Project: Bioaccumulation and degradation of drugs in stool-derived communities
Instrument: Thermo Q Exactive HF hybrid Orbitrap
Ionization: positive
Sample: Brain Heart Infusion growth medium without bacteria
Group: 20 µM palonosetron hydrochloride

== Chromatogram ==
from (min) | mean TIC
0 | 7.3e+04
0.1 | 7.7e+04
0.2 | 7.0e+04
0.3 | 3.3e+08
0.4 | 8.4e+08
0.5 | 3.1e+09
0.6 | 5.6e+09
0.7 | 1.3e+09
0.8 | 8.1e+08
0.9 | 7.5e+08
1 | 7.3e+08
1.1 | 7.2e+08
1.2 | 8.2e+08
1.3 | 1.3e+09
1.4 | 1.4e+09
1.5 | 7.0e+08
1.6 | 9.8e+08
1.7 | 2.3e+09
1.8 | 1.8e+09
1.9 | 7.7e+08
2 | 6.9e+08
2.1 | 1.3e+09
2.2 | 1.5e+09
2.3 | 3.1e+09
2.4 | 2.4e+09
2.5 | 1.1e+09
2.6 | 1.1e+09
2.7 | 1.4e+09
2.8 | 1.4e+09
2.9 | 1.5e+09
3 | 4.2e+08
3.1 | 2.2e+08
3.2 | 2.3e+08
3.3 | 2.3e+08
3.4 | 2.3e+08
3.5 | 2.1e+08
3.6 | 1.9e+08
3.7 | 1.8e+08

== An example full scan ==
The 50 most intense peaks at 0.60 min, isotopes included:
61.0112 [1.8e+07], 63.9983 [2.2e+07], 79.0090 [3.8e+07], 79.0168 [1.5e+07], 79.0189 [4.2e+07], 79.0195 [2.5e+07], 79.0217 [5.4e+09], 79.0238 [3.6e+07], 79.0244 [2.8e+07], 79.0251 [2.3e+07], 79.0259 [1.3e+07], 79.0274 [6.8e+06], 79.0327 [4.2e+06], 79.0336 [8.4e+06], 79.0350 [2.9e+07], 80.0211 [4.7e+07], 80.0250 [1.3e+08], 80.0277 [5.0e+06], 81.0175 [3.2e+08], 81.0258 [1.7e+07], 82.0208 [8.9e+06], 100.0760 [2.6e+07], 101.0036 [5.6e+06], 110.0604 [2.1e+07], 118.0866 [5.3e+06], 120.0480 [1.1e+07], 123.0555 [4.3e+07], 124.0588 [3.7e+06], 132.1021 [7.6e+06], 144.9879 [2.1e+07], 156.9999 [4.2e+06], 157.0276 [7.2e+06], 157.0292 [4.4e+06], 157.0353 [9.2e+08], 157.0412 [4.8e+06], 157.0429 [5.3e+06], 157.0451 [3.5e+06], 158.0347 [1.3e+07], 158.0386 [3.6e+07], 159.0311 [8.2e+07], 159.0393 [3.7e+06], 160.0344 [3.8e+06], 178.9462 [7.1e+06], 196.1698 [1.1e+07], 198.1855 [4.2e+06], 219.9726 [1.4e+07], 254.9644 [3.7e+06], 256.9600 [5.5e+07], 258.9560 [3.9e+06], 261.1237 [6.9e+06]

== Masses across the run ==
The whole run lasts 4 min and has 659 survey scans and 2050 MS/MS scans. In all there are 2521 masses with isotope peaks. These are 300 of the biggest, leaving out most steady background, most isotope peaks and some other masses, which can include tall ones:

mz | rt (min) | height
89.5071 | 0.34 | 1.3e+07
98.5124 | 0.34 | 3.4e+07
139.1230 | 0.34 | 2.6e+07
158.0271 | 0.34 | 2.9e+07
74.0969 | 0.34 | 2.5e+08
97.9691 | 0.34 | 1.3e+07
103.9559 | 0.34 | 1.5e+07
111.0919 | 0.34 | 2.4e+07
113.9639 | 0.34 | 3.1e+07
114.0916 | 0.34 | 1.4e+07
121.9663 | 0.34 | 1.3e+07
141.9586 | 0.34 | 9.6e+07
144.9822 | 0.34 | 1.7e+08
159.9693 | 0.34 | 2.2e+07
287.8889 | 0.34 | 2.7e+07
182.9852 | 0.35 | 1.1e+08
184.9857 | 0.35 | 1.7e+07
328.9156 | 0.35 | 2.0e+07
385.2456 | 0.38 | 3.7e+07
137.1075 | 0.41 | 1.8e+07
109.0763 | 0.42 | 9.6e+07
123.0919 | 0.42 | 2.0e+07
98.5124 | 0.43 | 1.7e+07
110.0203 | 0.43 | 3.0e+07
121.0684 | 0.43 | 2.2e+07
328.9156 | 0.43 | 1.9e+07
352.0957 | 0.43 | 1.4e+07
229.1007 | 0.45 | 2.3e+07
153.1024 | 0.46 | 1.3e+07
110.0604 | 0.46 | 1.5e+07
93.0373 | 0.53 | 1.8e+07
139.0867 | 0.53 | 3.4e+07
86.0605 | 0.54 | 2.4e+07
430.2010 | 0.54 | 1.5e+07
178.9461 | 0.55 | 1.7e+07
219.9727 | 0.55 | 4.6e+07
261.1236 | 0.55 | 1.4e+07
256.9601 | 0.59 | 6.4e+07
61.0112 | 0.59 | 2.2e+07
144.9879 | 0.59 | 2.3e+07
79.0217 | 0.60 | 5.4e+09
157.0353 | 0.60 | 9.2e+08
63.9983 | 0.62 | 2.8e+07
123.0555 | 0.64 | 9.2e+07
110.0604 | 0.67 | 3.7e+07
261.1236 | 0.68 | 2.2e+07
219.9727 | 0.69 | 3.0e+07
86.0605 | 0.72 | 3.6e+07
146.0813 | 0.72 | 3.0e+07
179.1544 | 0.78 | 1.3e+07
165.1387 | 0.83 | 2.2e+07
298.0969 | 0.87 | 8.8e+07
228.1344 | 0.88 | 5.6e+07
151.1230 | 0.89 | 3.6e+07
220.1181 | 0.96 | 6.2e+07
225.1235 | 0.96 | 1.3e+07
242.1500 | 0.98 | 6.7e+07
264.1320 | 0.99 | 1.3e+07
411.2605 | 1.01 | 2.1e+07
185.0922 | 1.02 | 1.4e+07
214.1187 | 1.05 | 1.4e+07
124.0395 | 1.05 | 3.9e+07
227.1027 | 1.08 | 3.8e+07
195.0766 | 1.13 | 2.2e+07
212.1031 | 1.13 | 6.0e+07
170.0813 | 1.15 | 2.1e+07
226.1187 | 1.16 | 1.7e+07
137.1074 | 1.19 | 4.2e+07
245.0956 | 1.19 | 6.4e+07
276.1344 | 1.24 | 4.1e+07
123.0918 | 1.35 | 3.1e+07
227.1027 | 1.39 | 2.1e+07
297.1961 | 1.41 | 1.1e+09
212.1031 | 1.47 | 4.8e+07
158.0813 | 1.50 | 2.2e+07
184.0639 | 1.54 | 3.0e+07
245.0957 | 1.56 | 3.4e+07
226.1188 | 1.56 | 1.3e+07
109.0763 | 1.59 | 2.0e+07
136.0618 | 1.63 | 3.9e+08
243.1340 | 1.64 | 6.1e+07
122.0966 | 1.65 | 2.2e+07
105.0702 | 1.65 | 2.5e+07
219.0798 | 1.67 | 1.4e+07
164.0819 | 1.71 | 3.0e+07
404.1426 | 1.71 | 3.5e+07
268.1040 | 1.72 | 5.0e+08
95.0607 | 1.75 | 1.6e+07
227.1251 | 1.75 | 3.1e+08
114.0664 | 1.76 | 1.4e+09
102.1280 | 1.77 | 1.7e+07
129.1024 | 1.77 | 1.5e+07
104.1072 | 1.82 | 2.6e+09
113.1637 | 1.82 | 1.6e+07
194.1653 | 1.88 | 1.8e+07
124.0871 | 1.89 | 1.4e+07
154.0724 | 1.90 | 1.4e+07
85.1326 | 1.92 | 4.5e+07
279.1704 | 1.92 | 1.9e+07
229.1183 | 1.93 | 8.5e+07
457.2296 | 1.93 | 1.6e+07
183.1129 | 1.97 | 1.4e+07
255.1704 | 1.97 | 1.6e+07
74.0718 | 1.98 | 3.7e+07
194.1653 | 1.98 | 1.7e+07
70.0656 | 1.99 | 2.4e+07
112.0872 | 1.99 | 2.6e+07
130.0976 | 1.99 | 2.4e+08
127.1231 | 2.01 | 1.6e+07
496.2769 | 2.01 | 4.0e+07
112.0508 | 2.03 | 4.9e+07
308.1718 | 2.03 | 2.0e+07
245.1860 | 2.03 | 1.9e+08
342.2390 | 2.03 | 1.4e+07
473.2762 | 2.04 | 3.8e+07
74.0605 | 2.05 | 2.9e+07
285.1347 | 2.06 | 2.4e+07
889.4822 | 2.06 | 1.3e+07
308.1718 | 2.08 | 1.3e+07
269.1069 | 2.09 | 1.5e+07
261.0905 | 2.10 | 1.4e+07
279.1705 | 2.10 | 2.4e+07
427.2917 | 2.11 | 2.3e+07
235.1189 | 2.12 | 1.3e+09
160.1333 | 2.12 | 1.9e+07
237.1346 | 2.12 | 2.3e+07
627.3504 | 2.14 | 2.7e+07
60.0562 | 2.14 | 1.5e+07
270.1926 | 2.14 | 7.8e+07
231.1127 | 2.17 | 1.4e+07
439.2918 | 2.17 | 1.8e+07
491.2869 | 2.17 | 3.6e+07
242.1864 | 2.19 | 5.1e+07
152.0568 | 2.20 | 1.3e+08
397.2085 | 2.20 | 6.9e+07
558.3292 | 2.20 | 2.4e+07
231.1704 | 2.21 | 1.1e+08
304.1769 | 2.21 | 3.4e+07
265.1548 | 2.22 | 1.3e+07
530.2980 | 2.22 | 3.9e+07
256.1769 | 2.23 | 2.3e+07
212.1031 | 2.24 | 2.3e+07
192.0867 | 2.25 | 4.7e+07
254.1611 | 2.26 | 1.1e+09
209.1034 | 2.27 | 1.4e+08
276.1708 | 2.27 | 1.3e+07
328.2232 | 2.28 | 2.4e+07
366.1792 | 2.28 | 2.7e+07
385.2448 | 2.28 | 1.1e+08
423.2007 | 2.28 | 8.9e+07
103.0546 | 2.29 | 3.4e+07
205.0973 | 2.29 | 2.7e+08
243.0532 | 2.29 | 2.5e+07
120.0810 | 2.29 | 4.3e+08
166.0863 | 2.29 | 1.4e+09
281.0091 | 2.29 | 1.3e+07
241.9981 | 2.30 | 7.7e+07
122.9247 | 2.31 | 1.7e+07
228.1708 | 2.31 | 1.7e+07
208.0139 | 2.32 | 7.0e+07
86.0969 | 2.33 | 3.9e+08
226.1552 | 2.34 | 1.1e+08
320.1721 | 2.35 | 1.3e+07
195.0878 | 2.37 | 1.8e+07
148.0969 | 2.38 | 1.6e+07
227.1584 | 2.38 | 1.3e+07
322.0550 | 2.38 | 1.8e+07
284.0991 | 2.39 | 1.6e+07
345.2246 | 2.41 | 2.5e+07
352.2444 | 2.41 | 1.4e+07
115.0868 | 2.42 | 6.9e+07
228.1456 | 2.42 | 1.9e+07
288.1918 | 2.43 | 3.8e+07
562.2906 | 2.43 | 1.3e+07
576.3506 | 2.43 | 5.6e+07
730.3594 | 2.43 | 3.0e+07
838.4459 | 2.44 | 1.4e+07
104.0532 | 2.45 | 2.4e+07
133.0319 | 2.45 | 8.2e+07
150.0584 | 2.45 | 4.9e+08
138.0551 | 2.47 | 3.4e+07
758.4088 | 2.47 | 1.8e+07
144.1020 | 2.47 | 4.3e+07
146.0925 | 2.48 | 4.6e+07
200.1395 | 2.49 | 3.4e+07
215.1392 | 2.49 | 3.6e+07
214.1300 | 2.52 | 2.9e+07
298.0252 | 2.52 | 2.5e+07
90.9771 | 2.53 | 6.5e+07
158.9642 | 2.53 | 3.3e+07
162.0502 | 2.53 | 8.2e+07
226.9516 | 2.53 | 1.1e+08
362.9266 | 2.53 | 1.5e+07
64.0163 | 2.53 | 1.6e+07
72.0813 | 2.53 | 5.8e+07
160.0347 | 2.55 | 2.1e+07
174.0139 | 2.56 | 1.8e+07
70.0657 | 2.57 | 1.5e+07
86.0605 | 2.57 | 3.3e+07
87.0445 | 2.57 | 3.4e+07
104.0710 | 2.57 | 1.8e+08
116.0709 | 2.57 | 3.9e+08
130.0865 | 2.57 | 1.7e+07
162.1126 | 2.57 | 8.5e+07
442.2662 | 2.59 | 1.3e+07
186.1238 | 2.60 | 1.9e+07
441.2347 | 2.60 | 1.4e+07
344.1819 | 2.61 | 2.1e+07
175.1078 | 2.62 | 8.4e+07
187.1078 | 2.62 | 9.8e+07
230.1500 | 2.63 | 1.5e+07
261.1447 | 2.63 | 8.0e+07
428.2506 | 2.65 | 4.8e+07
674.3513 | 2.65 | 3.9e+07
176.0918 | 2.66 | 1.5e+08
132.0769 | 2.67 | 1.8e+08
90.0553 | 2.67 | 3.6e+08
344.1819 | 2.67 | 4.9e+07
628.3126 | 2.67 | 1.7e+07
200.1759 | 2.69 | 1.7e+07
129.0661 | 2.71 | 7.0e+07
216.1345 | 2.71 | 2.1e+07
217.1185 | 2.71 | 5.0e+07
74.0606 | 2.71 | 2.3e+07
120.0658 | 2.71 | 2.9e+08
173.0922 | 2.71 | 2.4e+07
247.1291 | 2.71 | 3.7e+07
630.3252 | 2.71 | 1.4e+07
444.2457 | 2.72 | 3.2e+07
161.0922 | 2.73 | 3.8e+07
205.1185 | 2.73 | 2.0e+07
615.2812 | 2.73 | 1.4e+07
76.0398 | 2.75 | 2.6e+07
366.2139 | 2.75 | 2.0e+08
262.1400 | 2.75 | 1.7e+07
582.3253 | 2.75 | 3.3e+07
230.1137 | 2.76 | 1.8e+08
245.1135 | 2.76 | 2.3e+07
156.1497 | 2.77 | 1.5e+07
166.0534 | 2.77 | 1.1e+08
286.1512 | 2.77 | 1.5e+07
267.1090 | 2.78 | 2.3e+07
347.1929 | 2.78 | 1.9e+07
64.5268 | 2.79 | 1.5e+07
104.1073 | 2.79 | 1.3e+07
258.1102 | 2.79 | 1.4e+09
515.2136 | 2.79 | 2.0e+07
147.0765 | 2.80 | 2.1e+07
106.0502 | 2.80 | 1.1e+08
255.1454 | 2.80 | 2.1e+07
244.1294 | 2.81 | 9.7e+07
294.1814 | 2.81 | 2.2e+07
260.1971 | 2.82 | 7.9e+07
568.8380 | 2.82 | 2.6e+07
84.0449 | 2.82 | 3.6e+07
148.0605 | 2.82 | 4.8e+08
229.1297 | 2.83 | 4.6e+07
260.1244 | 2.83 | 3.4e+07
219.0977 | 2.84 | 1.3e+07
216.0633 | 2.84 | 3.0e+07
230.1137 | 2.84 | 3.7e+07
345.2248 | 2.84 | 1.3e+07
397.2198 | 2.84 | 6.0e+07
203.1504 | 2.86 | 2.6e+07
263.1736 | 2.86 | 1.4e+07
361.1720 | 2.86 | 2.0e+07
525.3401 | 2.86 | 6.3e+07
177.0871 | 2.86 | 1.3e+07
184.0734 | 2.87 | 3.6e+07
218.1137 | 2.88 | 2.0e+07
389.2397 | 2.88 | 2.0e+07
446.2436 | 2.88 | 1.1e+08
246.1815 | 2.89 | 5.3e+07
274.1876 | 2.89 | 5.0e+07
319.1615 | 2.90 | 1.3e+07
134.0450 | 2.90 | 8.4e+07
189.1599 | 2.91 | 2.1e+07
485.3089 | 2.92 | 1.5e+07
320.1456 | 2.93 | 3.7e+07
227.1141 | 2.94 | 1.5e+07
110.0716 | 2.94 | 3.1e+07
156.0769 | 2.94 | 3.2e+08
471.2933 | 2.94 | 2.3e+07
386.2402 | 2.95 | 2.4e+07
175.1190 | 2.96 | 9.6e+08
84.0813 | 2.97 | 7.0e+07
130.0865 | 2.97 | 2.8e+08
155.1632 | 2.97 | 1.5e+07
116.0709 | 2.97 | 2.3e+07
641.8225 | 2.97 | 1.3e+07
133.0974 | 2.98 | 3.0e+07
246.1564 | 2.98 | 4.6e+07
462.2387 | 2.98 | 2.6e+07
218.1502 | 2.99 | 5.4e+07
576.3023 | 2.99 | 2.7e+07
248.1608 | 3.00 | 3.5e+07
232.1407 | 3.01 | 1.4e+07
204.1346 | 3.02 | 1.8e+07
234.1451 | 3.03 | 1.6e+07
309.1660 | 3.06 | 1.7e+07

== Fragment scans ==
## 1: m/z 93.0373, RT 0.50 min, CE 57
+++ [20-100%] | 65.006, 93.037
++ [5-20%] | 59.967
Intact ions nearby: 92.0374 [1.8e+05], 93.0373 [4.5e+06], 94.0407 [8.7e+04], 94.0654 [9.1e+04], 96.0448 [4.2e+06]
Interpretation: Tentatively 1-methylsulfinylethane, CCS(C)=O (C3H8OS, [M+H]+). Estimated probability 0.51.
Peak formulas, by exact mass:
- 65.006 = CH5OS+ (loss of C2H4)
- 93.037 = precursor
Ranked candidates for C3H8OS [M+H]+:
- 1-methylsulfinylethane, CCS(C)=O (0.51)
- not listed (0.49)

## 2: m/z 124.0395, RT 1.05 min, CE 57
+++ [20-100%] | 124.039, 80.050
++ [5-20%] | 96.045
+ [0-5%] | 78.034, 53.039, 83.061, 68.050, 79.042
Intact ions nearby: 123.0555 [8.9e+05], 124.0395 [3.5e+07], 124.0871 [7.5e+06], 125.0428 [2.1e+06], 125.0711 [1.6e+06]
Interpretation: [M+H]+ of nicotinic acid (C6H5NO2); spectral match. O=C(O)c1cccnc1 Alternative with the same formula: Isonicotinic acid (O=C(O)c1ccncc1).
Peak formulas, by exact mass:
- 53.039 = C4H5+ (loss of C2HNO2)
- 68.050 = C4H6N+ (loss of C2O2)
- 78.034 = C5H4N+ (loss of CH2O2)
- 80.050 = C5H6N+ (loss of CO2)
- 96.045 = C5H6NO+ (loss of CO)
- 124.039 = precursor

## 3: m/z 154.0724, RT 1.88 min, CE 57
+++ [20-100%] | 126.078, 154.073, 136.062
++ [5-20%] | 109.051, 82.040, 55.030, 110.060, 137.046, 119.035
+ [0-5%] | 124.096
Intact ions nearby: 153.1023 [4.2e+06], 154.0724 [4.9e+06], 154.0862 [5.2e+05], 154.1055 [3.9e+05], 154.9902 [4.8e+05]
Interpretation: C5H7N5O, [M+H]+, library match (level 2). SMILES Nc1ncnc(N)c1NC=O Isomers are not excluded.
Peak formulas, by exact mass:
- 55.030 = C2H3N2+ (loss of C3H5N3O)
- 82.040 = C3H4N3+ (loss of C2H4N2O)
- 109.051 = C4H5N4+ (loss of CH3NO)
- 119.035 = C5H3N4+ (loss of H2O + NH3)
- 136.062 = C5H6N5+ (loss of H2O)
- 137.046 = C5H5N4O+ (loss of NH3)
- 154.073 = precursor

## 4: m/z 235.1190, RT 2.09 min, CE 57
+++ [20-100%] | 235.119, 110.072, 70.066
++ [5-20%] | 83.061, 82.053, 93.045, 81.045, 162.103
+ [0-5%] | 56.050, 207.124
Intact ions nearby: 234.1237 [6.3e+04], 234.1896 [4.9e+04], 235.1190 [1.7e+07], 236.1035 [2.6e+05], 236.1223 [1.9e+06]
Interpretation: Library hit: Cyclo(his-pro); C11H14N4O2; [M+H]+; O=C1NC(Cc2cnc[nH]2)C(=O)N2CCCC12. A positional isomer or stereoisomer could give the same spectrum.
Peak formulas, by exact mass:
- 56.050 = C3H6N+
- 70.066 = C4H8N+ pyrrolinium (proline/pyrrolidine immonium)
- 81.045 = C4H5N2+ (piece *Cc1cnc[nH]1)
- 83.061 = C4H7N2+ (piece *Cc1cnc[nH]1)
- 93.045 = C5H5N2+
- 110.072 = C5H8N3+ histidine immonium
- 162.103 = C9H12N3+ (loss of C2H3NO2)
- 207.124 = C10H15N4O+ (loss of CO)
- 235.119 = precursor

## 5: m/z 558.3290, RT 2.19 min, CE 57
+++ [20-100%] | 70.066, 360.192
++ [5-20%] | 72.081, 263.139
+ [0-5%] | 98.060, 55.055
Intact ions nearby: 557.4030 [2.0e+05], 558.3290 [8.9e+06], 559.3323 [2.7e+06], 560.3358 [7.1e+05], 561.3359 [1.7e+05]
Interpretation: [M+H]+ of C29H43N5O6; probably CC(C)C(N)C(=O)NC(C(=O)N1CCCC1C(=O)N1CCCC1C(=O)NC(Cc1ccccc1)C(=O)O)C(C)C or a near isomer. Estimated probability 0.77.
Peak formulas, by exact mass:
- 70.066 = C4H8N+
- 72.081 = C4H10N+
- 263.139 = C14H19N2O3+

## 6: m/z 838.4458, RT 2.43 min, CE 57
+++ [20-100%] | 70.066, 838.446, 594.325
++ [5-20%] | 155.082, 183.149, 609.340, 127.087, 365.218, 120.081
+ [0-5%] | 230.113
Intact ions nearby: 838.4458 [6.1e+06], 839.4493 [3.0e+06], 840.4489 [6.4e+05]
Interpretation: Tentatively CCC(C)C(NC(=O)C1CCCN1C(=O)CNC(=O)C1CCCN1C(=O)C(Cc1ccccc1)NC(=O)C1CCCN1)C(=O)N1CCCC1C(=O)NC(CC(N)=O)C(=O)O or a related isomer (C41H59N9O10, [M+H]+). Estimated probability 0.50.
Peak formulas, by exact mass:
- 70.066 = C4H8N+
- 120.081 = C8H10N+
- 127.087 = C6H11N2O+
- 155.082 = C7H11N2O2+
- 183.149 = C10H19N2O+
- 365.218 = C17H33O8+
- 609.340 = C31H49N2O10+
- 838.446 = precursor
Ranked candidates for C41H59N9O10 [M+H]+:
- CCC(C)C(NC(=O)C1CCCN1C(=O)CNC(=O)C1CCCN1C(=O)C(Cc1ccccc1)NC(=O)C1CCCN1)C(=O)N1CCCC1C(=O)NC(CC(N)=O)C(=O)O (0.42)
- CC(C)CC(NC(=O)C1CCCN1C(=O)CNC(=O)C1CCCN1C(=O)C(Cc1ccccc1)NC(=O)C1CCCN1)C(=O)N1CCCC1C(=O)NC(CC(N)=O)C(=O)O (in silico) (0.03)
- not listed (0.55)

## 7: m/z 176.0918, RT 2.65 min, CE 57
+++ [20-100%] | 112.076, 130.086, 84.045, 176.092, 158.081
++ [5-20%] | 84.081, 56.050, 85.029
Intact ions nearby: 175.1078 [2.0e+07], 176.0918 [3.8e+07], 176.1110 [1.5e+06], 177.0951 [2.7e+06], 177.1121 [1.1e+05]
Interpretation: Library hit: N(CC)C(CCC(=O)O)C(=O)O; C7H13NO4; [M+H]+.
Peak formulas, by exact mass:
- 84.045 = C4H6NO+ (loss of C3H8O3)
- 84.081 = C5H10N+ (loss of C2H4O4)
- 85.029 = C4H5O2+ (loss of C3H9NO2)
- 112.076 = C6H10NO+ (loss of CH2O2 + H2O)
- 130.086 = C6H12NO2+ (loss of CH2O2)
- 158.081 = C7H12NO3+ (loss of H2O)
- 176.092 = precursor

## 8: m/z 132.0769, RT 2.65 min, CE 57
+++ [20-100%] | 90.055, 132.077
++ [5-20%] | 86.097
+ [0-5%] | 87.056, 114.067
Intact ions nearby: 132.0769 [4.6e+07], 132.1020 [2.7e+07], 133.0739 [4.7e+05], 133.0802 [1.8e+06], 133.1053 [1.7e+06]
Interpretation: [M+H]+ of C4H9N3O2, probably Creatine, CN(CC(=O)O)C(=N)N. Estimated probability 0.89. Class: Carboxylic acids and derivatives.
Peak formulas, by exact mass:
- 87.056 = C3H7N2O+ (loss of CH3NO)
- 90.055 = C3H8NO2+ (loss of CH2N2)
- 132.077 = precursor
Ranked candidates for C4H9N3O2 [M+H]+:
- Creatine, CN(CC(=O)O)C(=N)N (0.89)
- not listed (0.11)

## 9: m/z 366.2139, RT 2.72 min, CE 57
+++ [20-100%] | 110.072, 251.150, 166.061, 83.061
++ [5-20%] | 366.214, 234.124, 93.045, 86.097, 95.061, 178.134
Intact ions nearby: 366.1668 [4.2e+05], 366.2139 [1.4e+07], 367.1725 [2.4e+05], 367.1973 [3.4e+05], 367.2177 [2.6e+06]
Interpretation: Tentatively CC(C)CC(N)C(=O)NC(Cc1cnc[nH]1)C(=O)N1CCCC1C(=O)O or a related isomer (C17H27N5O4, [M+H]+). Estimated probability 0.52.
Peak formulas, by exact mass:
- 83.061 = C4H7N2+
- 86.097 = C5H12N+
- 93.045 = C5H5N2+
- 95.061 = C5H7N2+
- 110.072 = C5H8N3+
- 166.061 = C7H8N3O2+
- 178.134 = C10H16N3+
- 234.124 = C12H16N3O2+
- 251.150 = C12H19N4O2+
- 366.214 = precursor
Ranked candidates for C17H27N5O4 [M+H]+:
- CC(C)CC(N)C(=O)NC(Cc1cnc[nH]1)C(=O)N1CCCC1C(=O)O (0.39)
- CCC(C)C(N)C(=O)NC(Cc1cnc[nH]1)C(=O)N1CCCC1C(=O)O (0.17)
- not listed (0.44)

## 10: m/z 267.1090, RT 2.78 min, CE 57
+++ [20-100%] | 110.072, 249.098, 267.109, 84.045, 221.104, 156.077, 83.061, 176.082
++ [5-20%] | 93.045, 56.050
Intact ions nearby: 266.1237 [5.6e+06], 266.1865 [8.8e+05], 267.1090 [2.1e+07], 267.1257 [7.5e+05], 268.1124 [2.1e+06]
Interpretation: Tentatively O=C1CCC(C(=O)NC(Cc2cnc[nH]2)C(=O)O)N1 or a related isomer (C11H14N4O4, [M+H]+). Estimated probability 0.63.
Peak formulas, by exact mass:
- 56.050 = C3H6N+
- 83.061 = C4H7N2+
- 84.045 = C4H6NO+
- 93.045 = C5H5N2+
- 110.072 = C5H8N3+
- 156.077 = C6H10N3O2+
- 176.082 = C9H10N3O+ (loss of C2H5NO3)
- 221.104 = C10H13N4O2+ (loss of CH2O2)
- 249.098 = C11H13N4O3+ (loss of H2O)
- 267.109 = precursor

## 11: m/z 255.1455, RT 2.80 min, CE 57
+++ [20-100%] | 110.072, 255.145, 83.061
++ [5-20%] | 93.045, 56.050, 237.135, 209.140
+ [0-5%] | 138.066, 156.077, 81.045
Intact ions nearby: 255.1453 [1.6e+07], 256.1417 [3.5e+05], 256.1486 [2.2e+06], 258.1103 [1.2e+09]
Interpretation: C11H18N4O3, [M+H]+: histidyl-dl-valine or an isomer (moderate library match). CC(C)C(NC(=O)C(N)Cc1c[nH]cn1)C(=O)O.
Peak formulas, by exact mass:
- 83.061 = C4H7N2+
- 93.045 = C5H5N2+
- 110.072 = C5H8N3+
- 138.066 = C6H8N3O+
- 156.077 = C6H10N3O2+ (loss of C5H9NO)
- 209.140 = C10H17N4O+ (loss of CH2O2)
- 237.135 = C11H17N4O2+ (loss of H2O)
- 255.145 = precursor

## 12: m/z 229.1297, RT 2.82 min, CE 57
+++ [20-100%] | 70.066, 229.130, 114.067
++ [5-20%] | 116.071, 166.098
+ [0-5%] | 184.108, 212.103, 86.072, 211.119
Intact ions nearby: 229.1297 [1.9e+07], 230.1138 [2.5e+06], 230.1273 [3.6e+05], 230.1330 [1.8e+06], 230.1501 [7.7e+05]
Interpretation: [M+H]+ of C9H16N4O3. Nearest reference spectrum N(delta)-(5-Methyl-4-oxo-2-imidazolin-2-yl)ornithine, CC1N=C(NCCCC(N)C(=O)O)NC1=O; the fit is partial, so an isomer is as likely. Could also be Cc1[nH]c(NCCCC(N)C(=O)O)nc1O.
Peak formulas, by exact mass:
- 70.066 = C4H8N+
- 86.072 = C3H8N3+
- 114.067 = C4H8N3O+
- 116.071 = C5H10NO2+
- 166.098 = C8H12N3O+ (loss of CH5NO2)
- 184.108 = C8H14N3O2+ (loss of CH3NO)
- 211.119 = C9H15N4O2+ (loss of H2O)
- 212.103 = C9H14N3O3+ (loss of NH3)
- 229.130 = precursor

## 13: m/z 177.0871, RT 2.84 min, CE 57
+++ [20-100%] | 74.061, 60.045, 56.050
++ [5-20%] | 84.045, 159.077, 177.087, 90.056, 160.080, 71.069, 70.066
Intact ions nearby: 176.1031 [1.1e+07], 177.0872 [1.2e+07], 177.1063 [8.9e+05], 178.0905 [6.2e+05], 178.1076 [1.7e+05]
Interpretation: Tentatively H-ser-ala-oh, CC(NC(=O)C(N)CO)C(=O)O or a related isomer (C6H12N2O4, [M+H]+). Estimated probability 0.60.
Peak formulas, by exact mass:
- 56.050 = C3H6N+
- 60.045 = C2H6NO+
- 70.066 = C4H8N+
- 74.061 = C3H8NO+
- 84.045 = C4H6NO+ (loss of C2H7NO3)
- 90.056 = C3H8NO2+ (loss of C3H5NO2)
- 159.077 = C6H11N2O3+ (loss of H2O)
- 177.087 = precursor

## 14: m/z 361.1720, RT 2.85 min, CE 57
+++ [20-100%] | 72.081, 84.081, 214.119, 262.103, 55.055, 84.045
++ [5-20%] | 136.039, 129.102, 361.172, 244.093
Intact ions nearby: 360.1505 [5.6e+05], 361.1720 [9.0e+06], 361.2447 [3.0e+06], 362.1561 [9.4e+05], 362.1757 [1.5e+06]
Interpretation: Tentatively Val-Asn-Glu, CC(C)C(N)C(=O)NC(CC(N)=O)C(=O)NC(CCC(=O)O)C(=O)O or a related isomer (C14H24N4O7, [M+H]+). Estimated probability 0.59.
Peak formulas, by exact mass:
- 55.055 = C4H7+
- 72.081 = C4H10N+
- 84.045 = C4H6NO+
- 84.081 = C5H10N+
- 129.102 = C6H13N2O+
- 136.039 = C7H6NO2+
- 214.119 = C9H16N3O3+
- 244.093 = C9H14N3O5+
- 262.103 = C9H16N3O6+ (loss of C5H9NO)
- 361.172 = precursor

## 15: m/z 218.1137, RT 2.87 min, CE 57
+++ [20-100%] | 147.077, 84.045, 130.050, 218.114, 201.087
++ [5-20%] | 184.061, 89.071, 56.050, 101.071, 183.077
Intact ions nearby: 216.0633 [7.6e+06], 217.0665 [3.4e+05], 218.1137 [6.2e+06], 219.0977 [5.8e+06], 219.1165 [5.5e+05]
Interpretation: Tentatively Alanyl-l-glutamine, CC(N)C(=O)NC(CCC(N)=O)C(=O)O or a related isomer (C8H15N3O4, [M+H]+). Estimated probability 0.66. Class: Carboxylic acids and derivatives.
Peak formulas, by exact mass:
- 56.050 = C3H6N+
- 84.045 = C4H6NO+
- 89.071 = C3H9N2O+
- 101.071 = C4H9N2O+
- 130.050 = C5H8NO3+ (loss of C3H8N2O)
- 147.077 = C5H11N2O3+ (loss of C3H5NO)
- 183.077 = C8H11N2O3+ (loss of H2O + NH3)
- 201.087 = C8H13N2O4+ (loss of NH3)
- 218.114 = precursor

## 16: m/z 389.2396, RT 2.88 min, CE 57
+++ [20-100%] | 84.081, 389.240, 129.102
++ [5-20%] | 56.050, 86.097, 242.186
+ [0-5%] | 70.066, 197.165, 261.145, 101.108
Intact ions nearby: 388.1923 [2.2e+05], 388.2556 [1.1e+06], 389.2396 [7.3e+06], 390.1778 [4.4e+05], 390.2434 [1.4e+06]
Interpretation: Tentatively Lys-Ile-Glu, CCC(C)C(NC(=O)C(N)CCCCN)C(=O)NC(CCC(=O)O)C(=O)O or a related isomer (C17H32N4O6, [M+H]+). Estimated probability 0.51. Class: Polypeptides.
Peak formulas, by exact mass:
- 56.050 = C3H6N+
- 70.066 = C4H8N+
- 84.081 = C5H10N+
- 86.097 = C5H12N+
- 129.102 = C6H13N2O+
- 242.186 = C12H24N3O2+
- 389.240 = precursor
Ranked candidates for C17H32N4O6 [M+H]+:
- Lys-Ile-Glu, CCC(C)C(NC(=O)C(N)CCCCN)C(=O)NC(CCC(=O)O)C(=O)O (0.30)
- Lys-Leu-Glu, CC(C)CC(NC(=O)C(N)CCCCN)C(=O)NC(CCC(=O)O)C(=O)O (0.11)
- not listed (0.59)

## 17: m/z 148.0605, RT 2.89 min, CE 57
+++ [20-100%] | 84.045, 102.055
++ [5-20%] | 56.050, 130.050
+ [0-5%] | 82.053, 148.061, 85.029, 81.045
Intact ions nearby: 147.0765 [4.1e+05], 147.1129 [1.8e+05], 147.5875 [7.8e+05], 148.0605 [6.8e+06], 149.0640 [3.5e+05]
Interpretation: Level 2: glutamic acid | C5H9NO4 | [M+H]+ | NC(CCC(=O)O)C(=O)O.
Peak formulas, by exact mass:
- 56.050 = C3H6N+ (loss of C2H4O4)
- 84.045 = C4H6NO+ (loss of CH2O2 + H2O)
- 85.029 = C4H5O2+ (loss of CH5NO2)
- 102.055 = C4H8NO2+ (loss of CH2O2)
- 130.050 = C5H8NO3+ (loss of H2O)
- 148.061 = precursor

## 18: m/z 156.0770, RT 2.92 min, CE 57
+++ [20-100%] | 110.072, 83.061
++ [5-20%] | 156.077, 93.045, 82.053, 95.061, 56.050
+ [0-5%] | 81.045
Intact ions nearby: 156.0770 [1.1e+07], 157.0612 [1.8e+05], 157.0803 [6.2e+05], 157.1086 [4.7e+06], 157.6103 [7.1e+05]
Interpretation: Putatively histidine (C6H9N3O2, [M+H]+): C(c1cnc[nH]1)C(N)C(=O)O No standard was run, so an isomer is possible.
Peak formulas, by exact mass:
- 56.050 = C3H6N+
- 81.045 = C4H5N2+ (piece *Cc1cnc[nH]1)
- 83.061 = C4H7N2+ (piece *Cc1cnc[nH]1)
- 93.045 = C5H5N2+ (loss of CH5NO2)
- 95.061 = C5H7N2+ (loss of CH3NO2)
- 110.072 = C5H8N3+ histidine immonium
- 156.077 = precursor

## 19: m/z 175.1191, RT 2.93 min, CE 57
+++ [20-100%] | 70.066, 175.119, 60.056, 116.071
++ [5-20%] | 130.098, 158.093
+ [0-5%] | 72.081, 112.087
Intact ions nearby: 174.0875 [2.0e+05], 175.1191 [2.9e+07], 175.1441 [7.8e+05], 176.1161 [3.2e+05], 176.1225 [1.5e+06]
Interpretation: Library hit: Arginine; C6H14N4O2; [M+H]+; N=C(N)NCCCC(N)C(=O)O.
Peak formulas, by exact mass:
- 70.066 = C4H8N+
- 72.081 = C4H10N+
- 112.087 = C5H10N3+ (loss of CH5NO2)
- 116.071 = C5H10NO2+ (piece *CCCC(N)C(=O)O)
- 130.098 = C5H12N3O+ (loss of CH3NO)
- 158.093 = C6H12N3O2+ (loss of NH3)
- 175.119 = precursor

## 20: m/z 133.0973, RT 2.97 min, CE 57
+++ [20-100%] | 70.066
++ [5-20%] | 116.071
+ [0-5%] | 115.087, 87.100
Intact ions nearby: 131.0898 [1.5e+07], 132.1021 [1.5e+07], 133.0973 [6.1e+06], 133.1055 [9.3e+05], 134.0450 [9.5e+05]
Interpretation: [M+H]+ of C5H12N2O2, probably Ornithine, NCCCC(N)C(=O)O. Estimated probability 0.83.
Peak formulas, by exact mass:
- 70.066 = C4H8N+ (loss of CH5NO2)
- 116.071 = C5H10NO2+ (loss of NH3)
Ranked candidates for C5H12N2O2 [M+H]+:
- Ornithine, NCCCC(N)C(=O)O (0.83)
- not listed (0.17)

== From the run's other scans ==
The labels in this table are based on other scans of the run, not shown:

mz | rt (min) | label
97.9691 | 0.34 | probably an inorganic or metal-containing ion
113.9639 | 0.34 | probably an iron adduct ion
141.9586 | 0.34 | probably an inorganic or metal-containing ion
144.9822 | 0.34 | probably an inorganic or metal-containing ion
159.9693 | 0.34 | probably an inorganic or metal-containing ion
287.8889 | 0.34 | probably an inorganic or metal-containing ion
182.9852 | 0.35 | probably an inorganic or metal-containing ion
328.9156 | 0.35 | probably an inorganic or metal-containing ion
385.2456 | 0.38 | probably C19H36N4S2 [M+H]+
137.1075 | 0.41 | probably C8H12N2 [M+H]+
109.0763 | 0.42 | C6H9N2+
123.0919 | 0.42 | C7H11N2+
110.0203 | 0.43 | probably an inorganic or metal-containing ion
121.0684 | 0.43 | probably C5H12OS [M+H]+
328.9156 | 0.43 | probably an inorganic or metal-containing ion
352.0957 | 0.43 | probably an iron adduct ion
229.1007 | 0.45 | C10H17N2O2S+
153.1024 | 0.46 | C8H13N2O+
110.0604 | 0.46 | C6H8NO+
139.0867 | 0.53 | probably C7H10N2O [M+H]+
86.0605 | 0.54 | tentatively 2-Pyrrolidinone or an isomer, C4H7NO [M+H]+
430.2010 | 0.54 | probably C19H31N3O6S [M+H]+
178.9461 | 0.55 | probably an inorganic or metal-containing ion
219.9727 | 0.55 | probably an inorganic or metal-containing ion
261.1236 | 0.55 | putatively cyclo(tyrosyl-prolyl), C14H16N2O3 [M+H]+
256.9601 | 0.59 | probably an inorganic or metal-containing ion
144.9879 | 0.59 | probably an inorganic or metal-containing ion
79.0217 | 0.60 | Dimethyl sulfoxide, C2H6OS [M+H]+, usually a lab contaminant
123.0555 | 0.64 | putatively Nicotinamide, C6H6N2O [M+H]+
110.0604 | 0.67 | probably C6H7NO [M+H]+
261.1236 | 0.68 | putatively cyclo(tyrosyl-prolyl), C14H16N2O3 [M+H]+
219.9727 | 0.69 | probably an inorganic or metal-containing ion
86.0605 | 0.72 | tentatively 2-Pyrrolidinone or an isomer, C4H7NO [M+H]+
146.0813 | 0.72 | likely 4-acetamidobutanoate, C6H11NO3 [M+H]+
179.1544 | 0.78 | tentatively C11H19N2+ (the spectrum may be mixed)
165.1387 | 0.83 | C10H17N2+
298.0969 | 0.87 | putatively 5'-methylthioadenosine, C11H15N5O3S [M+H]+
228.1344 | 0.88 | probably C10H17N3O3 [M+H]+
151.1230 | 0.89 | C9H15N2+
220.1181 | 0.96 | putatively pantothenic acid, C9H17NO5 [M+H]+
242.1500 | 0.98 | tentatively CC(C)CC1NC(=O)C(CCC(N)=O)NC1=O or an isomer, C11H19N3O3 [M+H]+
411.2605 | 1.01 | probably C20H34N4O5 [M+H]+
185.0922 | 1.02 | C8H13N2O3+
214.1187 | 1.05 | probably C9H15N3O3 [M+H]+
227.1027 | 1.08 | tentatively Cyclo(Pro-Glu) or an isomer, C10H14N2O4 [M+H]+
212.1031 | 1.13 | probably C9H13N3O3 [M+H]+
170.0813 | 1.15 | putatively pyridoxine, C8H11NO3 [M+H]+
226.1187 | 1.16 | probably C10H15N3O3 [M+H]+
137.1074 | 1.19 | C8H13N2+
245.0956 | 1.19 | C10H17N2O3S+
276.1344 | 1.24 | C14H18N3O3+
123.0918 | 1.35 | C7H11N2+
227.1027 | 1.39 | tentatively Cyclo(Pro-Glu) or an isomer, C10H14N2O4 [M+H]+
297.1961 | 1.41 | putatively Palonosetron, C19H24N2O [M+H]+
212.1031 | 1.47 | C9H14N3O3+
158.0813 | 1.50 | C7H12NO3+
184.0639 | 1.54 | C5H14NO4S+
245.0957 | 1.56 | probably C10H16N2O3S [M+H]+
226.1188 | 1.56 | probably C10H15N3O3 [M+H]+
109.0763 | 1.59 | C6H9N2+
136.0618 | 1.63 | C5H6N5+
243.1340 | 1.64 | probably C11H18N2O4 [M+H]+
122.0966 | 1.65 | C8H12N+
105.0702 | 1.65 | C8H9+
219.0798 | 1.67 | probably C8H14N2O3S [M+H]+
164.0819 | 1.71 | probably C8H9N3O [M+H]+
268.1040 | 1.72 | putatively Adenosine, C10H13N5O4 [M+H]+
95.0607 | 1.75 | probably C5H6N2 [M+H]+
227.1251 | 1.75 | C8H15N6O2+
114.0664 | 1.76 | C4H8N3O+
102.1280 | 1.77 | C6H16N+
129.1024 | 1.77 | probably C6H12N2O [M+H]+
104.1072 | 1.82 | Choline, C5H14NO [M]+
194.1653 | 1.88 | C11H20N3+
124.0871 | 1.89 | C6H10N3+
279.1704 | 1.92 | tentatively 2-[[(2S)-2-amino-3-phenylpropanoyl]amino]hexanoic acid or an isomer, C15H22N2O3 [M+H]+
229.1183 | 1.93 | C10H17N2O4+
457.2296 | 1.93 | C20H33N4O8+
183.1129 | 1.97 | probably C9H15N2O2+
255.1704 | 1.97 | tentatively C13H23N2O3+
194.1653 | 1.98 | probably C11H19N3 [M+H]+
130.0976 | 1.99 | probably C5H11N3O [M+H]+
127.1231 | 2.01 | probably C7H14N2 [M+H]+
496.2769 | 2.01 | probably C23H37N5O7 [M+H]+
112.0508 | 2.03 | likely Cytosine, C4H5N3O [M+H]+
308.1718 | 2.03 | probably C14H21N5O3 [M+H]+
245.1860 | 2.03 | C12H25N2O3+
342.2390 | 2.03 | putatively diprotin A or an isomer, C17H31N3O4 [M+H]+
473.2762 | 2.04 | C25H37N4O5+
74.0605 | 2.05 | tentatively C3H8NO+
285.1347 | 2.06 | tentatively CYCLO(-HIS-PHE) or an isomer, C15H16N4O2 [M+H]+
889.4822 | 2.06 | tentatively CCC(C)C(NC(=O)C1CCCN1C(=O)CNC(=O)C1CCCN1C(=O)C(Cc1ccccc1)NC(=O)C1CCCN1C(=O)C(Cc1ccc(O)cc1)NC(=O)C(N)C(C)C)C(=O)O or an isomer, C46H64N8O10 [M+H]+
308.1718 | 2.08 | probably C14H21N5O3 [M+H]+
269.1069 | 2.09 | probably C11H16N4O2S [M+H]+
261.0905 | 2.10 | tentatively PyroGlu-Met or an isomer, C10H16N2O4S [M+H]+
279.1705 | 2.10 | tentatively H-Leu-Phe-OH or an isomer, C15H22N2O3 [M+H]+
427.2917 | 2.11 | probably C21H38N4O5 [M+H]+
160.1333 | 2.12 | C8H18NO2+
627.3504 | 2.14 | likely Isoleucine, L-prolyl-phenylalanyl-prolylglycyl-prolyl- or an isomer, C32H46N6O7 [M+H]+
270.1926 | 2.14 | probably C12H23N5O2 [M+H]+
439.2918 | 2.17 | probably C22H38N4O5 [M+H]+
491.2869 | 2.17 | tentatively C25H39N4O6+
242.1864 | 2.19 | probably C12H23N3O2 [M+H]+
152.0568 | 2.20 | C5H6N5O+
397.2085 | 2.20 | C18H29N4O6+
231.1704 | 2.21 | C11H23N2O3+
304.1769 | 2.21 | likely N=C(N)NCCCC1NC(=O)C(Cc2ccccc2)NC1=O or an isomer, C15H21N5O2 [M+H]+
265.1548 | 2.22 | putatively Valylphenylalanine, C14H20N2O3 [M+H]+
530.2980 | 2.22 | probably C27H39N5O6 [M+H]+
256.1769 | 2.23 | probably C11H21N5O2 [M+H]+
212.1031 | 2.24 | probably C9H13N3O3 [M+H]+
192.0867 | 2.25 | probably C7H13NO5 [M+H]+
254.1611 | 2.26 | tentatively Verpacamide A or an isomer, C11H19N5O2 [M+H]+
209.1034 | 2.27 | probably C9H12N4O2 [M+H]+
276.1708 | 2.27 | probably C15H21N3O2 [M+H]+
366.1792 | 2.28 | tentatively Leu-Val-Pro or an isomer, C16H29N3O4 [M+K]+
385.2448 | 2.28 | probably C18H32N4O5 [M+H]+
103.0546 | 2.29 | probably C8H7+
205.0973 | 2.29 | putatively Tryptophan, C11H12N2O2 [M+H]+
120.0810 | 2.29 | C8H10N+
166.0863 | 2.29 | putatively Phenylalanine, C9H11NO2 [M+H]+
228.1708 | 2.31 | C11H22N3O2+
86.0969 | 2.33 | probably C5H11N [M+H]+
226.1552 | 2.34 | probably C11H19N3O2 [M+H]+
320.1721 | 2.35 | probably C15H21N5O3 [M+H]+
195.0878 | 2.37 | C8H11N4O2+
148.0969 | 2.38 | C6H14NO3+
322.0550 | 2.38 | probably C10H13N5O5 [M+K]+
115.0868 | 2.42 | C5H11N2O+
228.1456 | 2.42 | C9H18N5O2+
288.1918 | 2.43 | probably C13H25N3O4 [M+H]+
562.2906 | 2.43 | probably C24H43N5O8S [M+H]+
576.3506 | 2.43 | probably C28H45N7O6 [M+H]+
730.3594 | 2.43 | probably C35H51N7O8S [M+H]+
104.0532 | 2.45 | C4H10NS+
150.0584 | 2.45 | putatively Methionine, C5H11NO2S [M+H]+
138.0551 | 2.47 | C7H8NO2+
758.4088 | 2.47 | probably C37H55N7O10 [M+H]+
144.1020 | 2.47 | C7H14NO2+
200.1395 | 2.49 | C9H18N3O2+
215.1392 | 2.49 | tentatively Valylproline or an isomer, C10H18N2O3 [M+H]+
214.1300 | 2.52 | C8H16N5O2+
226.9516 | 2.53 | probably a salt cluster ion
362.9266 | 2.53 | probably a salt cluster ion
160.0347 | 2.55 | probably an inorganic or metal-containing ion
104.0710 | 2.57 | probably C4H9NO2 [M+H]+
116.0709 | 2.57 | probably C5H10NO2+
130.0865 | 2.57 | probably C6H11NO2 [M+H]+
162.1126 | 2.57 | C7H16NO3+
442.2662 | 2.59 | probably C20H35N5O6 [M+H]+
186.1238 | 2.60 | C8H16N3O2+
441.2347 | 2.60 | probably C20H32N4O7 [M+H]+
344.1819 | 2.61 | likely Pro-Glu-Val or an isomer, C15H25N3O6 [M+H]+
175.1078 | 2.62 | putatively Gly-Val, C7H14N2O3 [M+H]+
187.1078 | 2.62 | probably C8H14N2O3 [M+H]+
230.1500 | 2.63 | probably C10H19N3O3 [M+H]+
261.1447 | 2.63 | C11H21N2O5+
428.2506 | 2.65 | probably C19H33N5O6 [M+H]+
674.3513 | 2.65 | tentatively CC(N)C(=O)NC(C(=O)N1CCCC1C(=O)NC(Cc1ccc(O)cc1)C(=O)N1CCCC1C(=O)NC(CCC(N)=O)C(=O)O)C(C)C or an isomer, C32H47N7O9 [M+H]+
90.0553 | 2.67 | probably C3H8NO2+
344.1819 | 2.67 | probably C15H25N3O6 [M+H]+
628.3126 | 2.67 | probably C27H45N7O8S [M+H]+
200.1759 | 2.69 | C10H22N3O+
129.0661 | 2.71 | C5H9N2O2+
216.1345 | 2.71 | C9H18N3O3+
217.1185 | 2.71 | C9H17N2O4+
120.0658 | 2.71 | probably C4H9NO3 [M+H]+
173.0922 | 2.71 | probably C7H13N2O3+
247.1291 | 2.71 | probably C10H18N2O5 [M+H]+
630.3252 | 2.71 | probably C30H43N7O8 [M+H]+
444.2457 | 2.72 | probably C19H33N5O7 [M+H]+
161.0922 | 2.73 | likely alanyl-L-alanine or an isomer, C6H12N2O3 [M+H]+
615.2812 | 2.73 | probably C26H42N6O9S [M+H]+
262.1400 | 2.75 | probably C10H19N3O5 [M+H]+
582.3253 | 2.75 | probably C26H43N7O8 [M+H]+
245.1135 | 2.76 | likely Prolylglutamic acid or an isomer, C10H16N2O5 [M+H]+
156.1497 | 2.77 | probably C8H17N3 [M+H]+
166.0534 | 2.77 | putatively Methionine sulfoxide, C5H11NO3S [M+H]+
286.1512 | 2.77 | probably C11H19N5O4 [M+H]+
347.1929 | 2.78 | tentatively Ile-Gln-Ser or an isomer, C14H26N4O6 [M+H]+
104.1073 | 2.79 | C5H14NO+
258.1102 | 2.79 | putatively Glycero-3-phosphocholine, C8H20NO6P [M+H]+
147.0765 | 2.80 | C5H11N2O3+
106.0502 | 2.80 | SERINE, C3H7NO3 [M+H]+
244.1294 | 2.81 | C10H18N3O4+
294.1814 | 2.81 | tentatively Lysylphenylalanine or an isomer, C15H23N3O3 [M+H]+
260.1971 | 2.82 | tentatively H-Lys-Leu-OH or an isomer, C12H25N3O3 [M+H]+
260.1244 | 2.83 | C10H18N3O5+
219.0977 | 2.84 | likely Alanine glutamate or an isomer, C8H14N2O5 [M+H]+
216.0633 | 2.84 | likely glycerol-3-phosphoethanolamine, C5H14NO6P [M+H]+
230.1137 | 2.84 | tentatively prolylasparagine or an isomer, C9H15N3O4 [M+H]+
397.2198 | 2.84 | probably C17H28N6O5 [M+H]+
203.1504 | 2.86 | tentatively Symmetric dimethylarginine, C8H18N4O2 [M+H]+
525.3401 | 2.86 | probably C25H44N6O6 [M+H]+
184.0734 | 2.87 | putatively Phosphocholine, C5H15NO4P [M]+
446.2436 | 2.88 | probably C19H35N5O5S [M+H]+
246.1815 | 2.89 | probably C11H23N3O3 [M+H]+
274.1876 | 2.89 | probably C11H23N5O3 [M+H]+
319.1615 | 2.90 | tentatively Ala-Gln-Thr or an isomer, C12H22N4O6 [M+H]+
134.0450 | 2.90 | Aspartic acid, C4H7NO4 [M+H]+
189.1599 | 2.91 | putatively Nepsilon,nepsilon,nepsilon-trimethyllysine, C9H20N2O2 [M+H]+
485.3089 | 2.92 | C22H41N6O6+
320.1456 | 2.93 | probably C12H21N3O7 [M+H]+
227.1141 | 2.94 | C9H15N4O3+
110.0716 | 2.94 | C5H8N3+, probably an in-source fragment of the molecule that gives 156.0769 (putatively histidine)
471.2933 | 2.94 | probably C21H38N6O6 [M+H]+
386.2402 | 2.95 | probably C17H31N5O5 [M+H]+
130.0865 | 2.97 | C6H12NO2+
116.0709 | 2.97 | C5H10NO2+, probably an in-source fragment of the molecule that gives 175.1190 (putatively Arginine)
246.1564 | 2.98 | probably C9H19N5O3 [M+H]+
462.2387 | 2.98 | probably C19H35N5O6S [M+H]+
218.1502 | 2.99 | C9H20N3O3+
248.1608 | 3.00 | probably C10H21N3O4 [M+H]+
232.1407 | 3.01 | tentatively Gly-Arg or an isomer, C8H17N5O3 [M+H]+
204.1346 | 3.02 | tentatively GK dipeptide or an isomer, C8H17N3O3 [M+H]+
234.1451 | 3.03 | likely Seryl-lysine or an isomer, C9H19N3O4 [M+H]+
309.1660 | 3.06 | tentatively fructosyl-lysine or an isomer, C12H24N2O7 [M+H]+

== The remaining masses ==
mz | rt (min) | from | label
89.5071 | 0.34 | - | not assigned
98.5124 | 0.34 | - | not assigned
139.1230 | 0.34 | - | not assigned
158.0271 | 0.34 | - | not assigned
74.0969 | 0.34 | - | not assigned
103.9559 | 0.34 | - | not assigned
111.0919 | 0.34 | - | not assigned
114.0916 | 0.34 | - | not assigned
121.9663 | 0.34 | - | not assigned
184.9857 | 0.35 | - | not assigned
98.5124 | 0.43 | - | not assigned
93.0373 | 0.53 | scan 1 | tentatively 1-methylsulfinylethane, C3H8OS [M+H]+
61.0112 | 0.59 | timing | probably [M+H-H2O]+ of the molecule that gives 79.0217 (Dimethyl sulfoxide), usually a lab contaminant
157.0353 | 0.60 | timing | probably [2M+H]+ of the molecule that gives 79.0217 (Dimethyl sulfoxide), usually a lab contaminant
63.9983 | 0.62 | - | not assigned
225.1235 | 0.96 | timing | probably [M+H-NH3]+ of the molecule that gives 242.1500 (tentatively CC(C)CC1NC(=O)C(CCC(N)=O)NC1=O or an isomer)
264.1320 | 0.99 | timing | probably [M+Na]+ of the molecule that gives 242.1500 (tentatively CC(C)CC1NC(=O)C(CCC(N)=O)NC1=O or an isomer)
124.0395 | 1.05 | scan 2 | putatively nicotinic acid or an isomer, C6H5NO2 [M+H]+
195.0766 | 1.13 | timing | probably [M+H-NH3]+ of the molecule that gives 212.1031 (C9H13N3O3)
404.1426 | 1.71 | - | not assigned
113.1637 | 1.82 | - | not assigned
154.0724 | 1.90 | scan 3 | putatively Nc1ncnc(N)c1NC=O, C5H7N5O [M+H]+
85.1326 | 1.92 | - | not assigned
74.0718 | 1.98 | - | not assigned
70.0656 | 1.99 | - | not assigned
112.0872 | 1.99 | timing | probably [M+H-H2O]+ of the molecule that gives 130.0976 (C5H11N3O)
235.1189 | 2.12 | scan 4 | putatively Cyclo(his-pro), C11H14N4O2 [M+H]+
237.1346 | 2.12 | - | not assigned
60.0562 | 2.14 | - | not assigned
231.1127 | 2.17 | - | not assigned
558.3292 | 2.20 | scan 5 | likely CC(C)C(N)C(=O)NC(C(=O)N1CCCC1C(=O)N1CCCC1C(=O)NC(Cc1ccccc1)C(=O)O)C(C)C or an isomer, C29H43N5O6 [M+H]+
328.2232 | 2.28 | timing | probably [M+H]+ of the molecule that gives 366.1792 (tentatively Leu-Val-Pro or an isomer)
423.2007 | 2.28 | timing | probably [M+K]+ of the molecule that gives 385.2448 (C18H32N4O5)
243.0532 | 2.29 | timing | probably [M+K]+ of the molecule that gives 205.0973 (putatively Tryptophan)
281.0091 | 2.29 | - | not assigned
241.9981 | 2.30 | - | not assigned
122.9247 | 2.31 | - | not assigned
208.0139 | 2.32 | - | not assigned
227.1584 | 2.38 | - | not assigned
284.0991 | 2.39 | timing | probably [M+H]+ of the molecule that gives 322.0550 (C10H13N5O5)
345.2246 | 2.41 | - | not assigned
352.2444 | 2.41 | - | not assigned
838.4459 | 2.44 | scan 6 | tentatively CCC(C)C(NC(=O)C1CCCN1C(=O)CNC(=O)C1CCCN1C(=O)C(Cc1ccccc1)NC(=O)C1CCCN1)C(=O)N1CCCC1C(=O)NC(CC(N)=O)C(=O)O or an isomer, C41H59N9O10 [M+H]+
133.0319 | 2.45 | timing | probably [M+H-NH3]+ of the molecule that gives 150.0584 (putatively Methionine)
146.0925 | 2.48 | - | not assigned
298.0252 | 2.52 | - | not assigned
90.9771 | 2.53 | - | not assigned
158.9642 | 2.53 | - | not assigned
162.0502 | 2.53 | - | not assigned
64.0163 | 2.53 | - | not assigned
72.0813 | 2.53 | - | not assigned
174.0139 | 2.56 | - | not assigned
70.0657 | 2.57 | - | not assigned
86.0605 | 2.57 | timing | probably [M+H-H2O]+ of the molecule that gives 104.0710 (C4H9NO2)
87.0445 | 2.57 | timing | probably [M+H-NH3]+ of the molecule that gives 104.0710 (C4H9NO2)
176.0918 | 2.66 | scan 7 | putatively CCNC(CCC(=O)O)C(=O)O, C7H13NO4 [M+H]+
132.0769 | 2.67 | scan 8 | likely Creatine, C4H9N3O2 [M+H]+
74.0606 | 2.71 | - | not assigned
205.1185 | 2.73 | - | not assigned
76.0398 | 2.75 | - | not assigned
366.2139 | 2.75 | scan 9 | tentatively CC(C)CC(N)C(=O)NC(Cc1cnc[nH]1)C(=O)N1CCCC1C(=O)O or an isomer, C17H27N5O4 [M+H]+
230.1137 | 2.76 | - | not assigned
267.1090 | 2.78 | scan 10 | tentatively O=C1CCC(C(=O)NC(Cc2cnc[nH]2)C(=O)O)N1 or an isomer, C11H14N4O4 [M+H]+
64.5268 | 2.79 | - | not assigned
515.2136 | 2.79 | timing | probably [2M+H]+ of the molecule that gives 258.1102 (putatively Glycero-3-phosphocholine)
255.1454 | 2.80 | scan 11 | tentatively histidyl-dl-valine or an isomer, C11H18N4O3 [M+H]+
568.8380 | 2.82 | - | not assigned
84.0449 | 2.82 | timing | probably an in-source fragment of the molecule that gives 148.0605 (putatively glutamic acid)
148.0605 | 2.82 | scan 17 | putatively glutamic acid, C5H9NO4 [M+H]+
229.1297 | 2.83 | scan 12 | tentatively N(delta)-(5-Methyl-4-oxo-2-imidazolin-2-yl)ornithine or an isomer, C9H16N4O3 [M+H]+
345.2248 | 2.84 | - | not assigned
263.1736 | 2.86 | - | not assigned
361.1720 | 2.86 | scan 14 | tentatively Val-Asn-Glu or an isomer, C14H24N4O7 [M+H]+
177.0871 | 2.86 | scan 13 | tentatively H-ser-ala-oh or an isomer, C6H12N2O4 [M+H]+
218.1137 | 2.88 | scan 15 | tentatively Alanyl-l-glutamine or an isomer, C8H15N3O4 [M+H]+
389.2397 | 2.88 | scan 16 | tentatively Lys-Ile-Glu or an isomer, C17H32N4O6 [M+H]+
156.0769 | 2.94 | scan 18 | putatively histidine, C6H9N3O2 [M+H]+
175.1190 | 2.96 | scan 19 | putatively Arginine, C6H14N4O2 [M+H]+
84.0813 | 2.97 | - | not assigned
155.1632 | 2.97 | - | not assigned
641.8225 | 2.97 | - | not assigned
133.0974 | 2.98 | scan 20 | likely Ornithine, C5H12N2O2 [M+H]+
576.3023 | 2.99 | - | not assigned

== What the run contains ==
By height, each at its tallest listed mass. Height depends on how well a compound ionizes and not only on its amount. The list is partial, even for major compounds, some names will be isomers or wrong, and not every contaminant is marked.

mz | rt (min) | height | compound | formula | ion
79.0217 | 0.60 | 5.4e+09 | Dimethyl sulfoxide, usually a lab contaminant | C2H6OS | [M+H]+
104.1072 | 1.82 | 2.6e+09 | Choline | C5H14NO | [M]+
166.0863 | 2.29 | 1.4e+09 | putatively Phenylalanine | C9H11NO2 | [M+H]+
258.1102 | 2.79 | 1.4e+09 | putatively Glycero-3-phosphocholine | C8H20NO6P | [M+H]+
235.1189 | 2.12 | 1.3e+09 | putatively Cyclo(his-pro) | C11H14N4O2 | [M+H]+
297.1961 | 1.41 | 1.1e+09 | putatively Palonosetron | C19H24N2O | [M+H]+
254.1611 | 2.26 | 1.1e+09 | tentatively Verpacamide A or an isomer | C11H19N5O2 | [M+H]+
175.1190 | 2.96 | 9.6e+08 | putatively Arginine | C6H14N4O2 | [M+H]+
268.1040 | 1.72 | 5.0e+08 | putatively Adenosine | C10H13N5O4 | [M+H]+
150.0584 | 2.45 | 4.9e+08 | putatively Methionine | C5H11NO2S | [M+H]+
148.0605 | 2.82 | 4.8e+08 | putatively glutamic acid | C5H9NO4 | [M+H]+
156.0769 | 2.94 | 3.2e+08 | putatively histidine | C6H9N3O2 | [M+H]+
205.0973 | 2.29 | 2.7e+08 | putatively Tryptophan | C11H12N2O2 | [M+H]+
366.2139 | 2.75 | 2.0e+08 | tentatively CC(C)CC(N)C(=O)NC(Cc1cnc[nH]1)C(=O)N1CCCC1C(=O)O or an isomer | C17H27N5O4 | [M+H]+
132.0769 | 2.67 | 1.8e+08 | likely Creatine | C4H9N3O2 | [M+H]+
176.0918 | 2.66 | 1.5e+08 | putatively CCNC(CCC(=O)O)C(=O)O | C7H13NO4 | [M+H]+
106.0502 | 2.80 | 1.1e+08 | SERINE | C3H7NO3 | [M+H]+
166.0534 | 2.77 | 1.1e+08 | putatively Methionine sulfoxide | C5H11NO3S | [M+H]+
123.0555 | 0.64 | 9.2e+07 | putatively Nicotinamide | C6H6N2O | [M+H]+
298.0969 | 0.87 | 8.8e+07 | putatively 5'-methylthioadenosine | C11H15N5O3S | [M+H]+
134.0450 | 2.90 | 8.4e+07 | Aspartic acid | C4H7NO4 | [M+H]+
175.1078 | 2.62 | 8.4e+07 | putatively Gly-Val | C7H14N2O3 | [M+H]+
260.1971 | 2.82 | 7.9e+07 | tentatively H-Lys-Leu-OH or an isomer | C12H25N3O3 | [M+H]+
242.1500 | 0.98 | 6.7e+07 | tentatively CC(C)CC1NC(=O)C(CCC(N)=O)NC1=O or an isomer | C11H19N3O3 | [M+H]+
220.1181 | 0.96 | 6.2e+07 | putatively pantothenic acid | C9H17NO5 | [M+H]+
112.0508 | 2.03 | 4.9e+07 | likely Cytosine | C4H5N3O | [M+H]+
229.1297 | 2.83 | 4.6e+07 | tentatively N(delta)-(5-Methyl-4-oxo-2-imidazolin-2-yl)ornithine or an isomer | C9H16N4O3 | [M+H]+
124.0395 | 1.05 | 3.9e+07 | putatively nicotinic acid or an isomer | C6H5NO2 | [M+H]+
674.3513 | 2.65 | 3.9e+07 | tentatively CC(N)C(=O)NC(C(=O)N1CCCC1C(=O)NC(Cc1ccc(O)cc1)C(=O)N1CCCC1C(=O)NC(CCC(N)=O)C(=O)O)C(C)C or an isomer | C32H47N7O9 | [M+H]+
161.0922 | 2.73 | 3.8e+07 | likely alanyl-L-alanine or an isomer | C6H12N2O3 | [M+H]+
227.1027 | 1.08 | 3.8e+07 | tentatively Cyclo(Pro-Glu) or an isomer | C10H14N2O4 | [M+H]+
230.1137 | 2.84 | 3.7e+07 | tentatively prolylasparagine or an isomer | C9H15N3O4 | [M+H]+
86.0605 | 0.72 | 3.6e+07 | tentatively 2-Pyrrolidinone or an isomer | C4H7NO | [M+H]+
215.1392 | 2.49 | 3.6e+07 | tentatively Valylproline or an isomer | C10H18N2O3 | [M+H]+
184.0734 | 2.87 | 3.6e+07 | putatively Phosphocholine | C5H15NO4P | [M]+
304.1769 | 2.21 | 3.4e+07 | likely N=C(N)NCCCC1NC(=O)C(Cc2ccccc2)NC1=O or an isomer | C15H21N5O2 | [M+H]+
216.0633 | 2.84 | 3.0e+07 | likely glycerol-3-phosphoethanolamine | C5H14NO6P | [M+H]+
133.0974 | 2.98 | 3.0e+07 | likely Ornithine | C5H12N2O2 | [M+H]+
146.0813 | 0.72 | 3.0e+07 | likely 4-acetamidobutanoate | C6H11NO3 | [M+H]+
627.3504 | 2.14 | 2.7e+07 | likely Isoleucine, L-prolyl-phenylalanyl-prolylglycyl-prolyl- or an isomer | C32H46N6O7 | [M+H]+
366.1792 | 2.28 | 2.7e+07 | tentatively Leu-Val-Pro or an isomer | C16H29N3O4 | [M+K]+
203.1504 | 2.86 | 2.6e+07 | tentatively Symmetric dimethylarginine | C8H18N4O2 | [M+H]+
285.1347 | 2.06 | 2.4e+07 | tentatively CYCLO(-HIS-PHE) or an isomer | C15H16N4O2 | [M+H]+
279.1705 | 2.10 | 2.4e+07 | tentatively H-Leu-Phe-OH or an isomer | C15H22N2O3 | [M+H]+
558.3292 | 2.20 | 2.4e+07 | likely CC(C)C(N)C(=O)NC(C(=O)N1CCCC1C(=O)N1CCCC1C(=O)NC(Cc1ccccc1)C(=O)O)C(C)C or an isomer | C29H43N5O6 | [M+H]+
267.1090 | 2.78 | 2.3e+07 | tentatively O=C1CCC(C(=O)NC(Cc2cnc[nH]2)C(=O)O)N1 or an isomer | C11H14N4O4 | [M+H]+
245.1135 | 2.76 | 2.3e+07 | likely Prolylglutamic acid or an isomer | C10H16N2O5 | [M+H]+
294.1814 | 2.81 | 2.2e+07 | tentatively Lysylphenylalanine or an isomer | C15H23N3O3 | [M+H]+
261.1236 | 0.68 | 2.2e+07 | putatively cyclo(tyrosyl-prolyl) | C14H16N2O3 | [M+H]+
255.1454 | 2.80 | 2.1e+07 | tentatively histidyl-dl-valine or an isomer | C11H18N4O3 | [M+H]+
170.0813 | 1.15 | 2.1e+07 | putatively pyridoxine | C8H11NO3 | [M+H]+
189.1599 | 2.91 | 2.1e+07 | putatively Nepsilon,nepsilon,nepsilon-trimethyllysine | C9H20N2O2 | [M+H]+
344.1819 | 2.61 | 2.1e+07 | likely Pro-Glu-Val or an isomer | C15H25N3O6 | [M+H]+
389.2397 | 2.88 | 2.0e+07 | tentatively Lys-Ile-Glu or an isomer | C17H32N4O6 | [M+H]+
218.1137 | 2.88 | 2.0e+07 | tentatively Alanyl-l-glutamine or an isomer | C8H15N3O4 | [M+H]+
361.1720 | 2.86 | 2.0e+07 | tentatively Val-Asn-Glu or an isomer | C14H24N4O7 | [M+H]+
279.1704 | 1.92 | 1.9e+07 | tentatively 2-[[(2S)-2-amino-3-phenylpropanoyl]amino]hexanoic acid or an isomer | C15H22N2O3 | [M+H]+
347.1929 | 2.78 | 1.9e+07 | tentatively Ile-Gln-Ser or an isomer | C14H26N4O6 | [M+H]+
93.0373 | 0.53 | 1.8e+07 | tentatively 1-methylsulfinylethane | C3H8OS | [M+H]+
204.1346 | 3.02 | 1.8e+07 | tentatively GK dipeptide or an isomer | C8H17N3O3 | [M+H]+
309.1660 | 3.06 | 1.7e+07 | tentatively fructosyl-lysine or an isomer | C12H24N2O7 | [M+H]+
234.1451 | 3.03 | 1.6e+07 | likely Seryl-lysine or an isomer | C9H19N3O4 | [M+H]+
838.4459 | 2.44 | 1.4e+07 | tentatively CCC(C)C(NC(=O)C1CCCN1C(=O)CNC(=O)C1CCCN1C(=O)C(Cc1ccccc1)NC(=O)C1CCCN1)C(=O)N1CCCC1C(=O)NC(CC(N)=O)C(=O)O or an isomer | C41H59N9O10 | [M+H]+
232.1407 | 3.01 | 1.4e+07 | tentatively Gly-Arg or an isomer | C8H17N5O3 | [M+H]+
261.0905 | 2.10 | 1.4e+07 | tentatively PyroGlu-Met or an isomer | C10H16N2O4S | [M+H]+
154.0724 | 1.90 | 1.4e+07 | putatively Nc1ncnc(N)c1NC=O | C5H7N5O | [M+H]+
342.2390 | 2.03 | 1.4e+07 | putatively diprotin A or an isomer | C17H31N3O4 | [M+H]+
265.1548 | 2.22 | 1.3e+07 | putatively Valylphenylalanine | C14H20N2O3 | [M+H]+
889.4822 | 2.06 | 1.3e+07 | tentatively CCC(C)C(NC(=O)C1CCCN1C(=O)CNC(=O)C1CCCN1C(=O)C(Cc1ccccc1)NC(=O)C1CCCN1C(=O)C(Cc1ccc(O)cc1)NC(=O)C(N)C(C)C)C(=O)O or an isomer | C46H64N8O10 | [M+H]+
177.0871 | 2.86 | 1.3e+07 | tentatively H-ser-ala-oh or an isomer | C6H12N2O4 | [M+H]+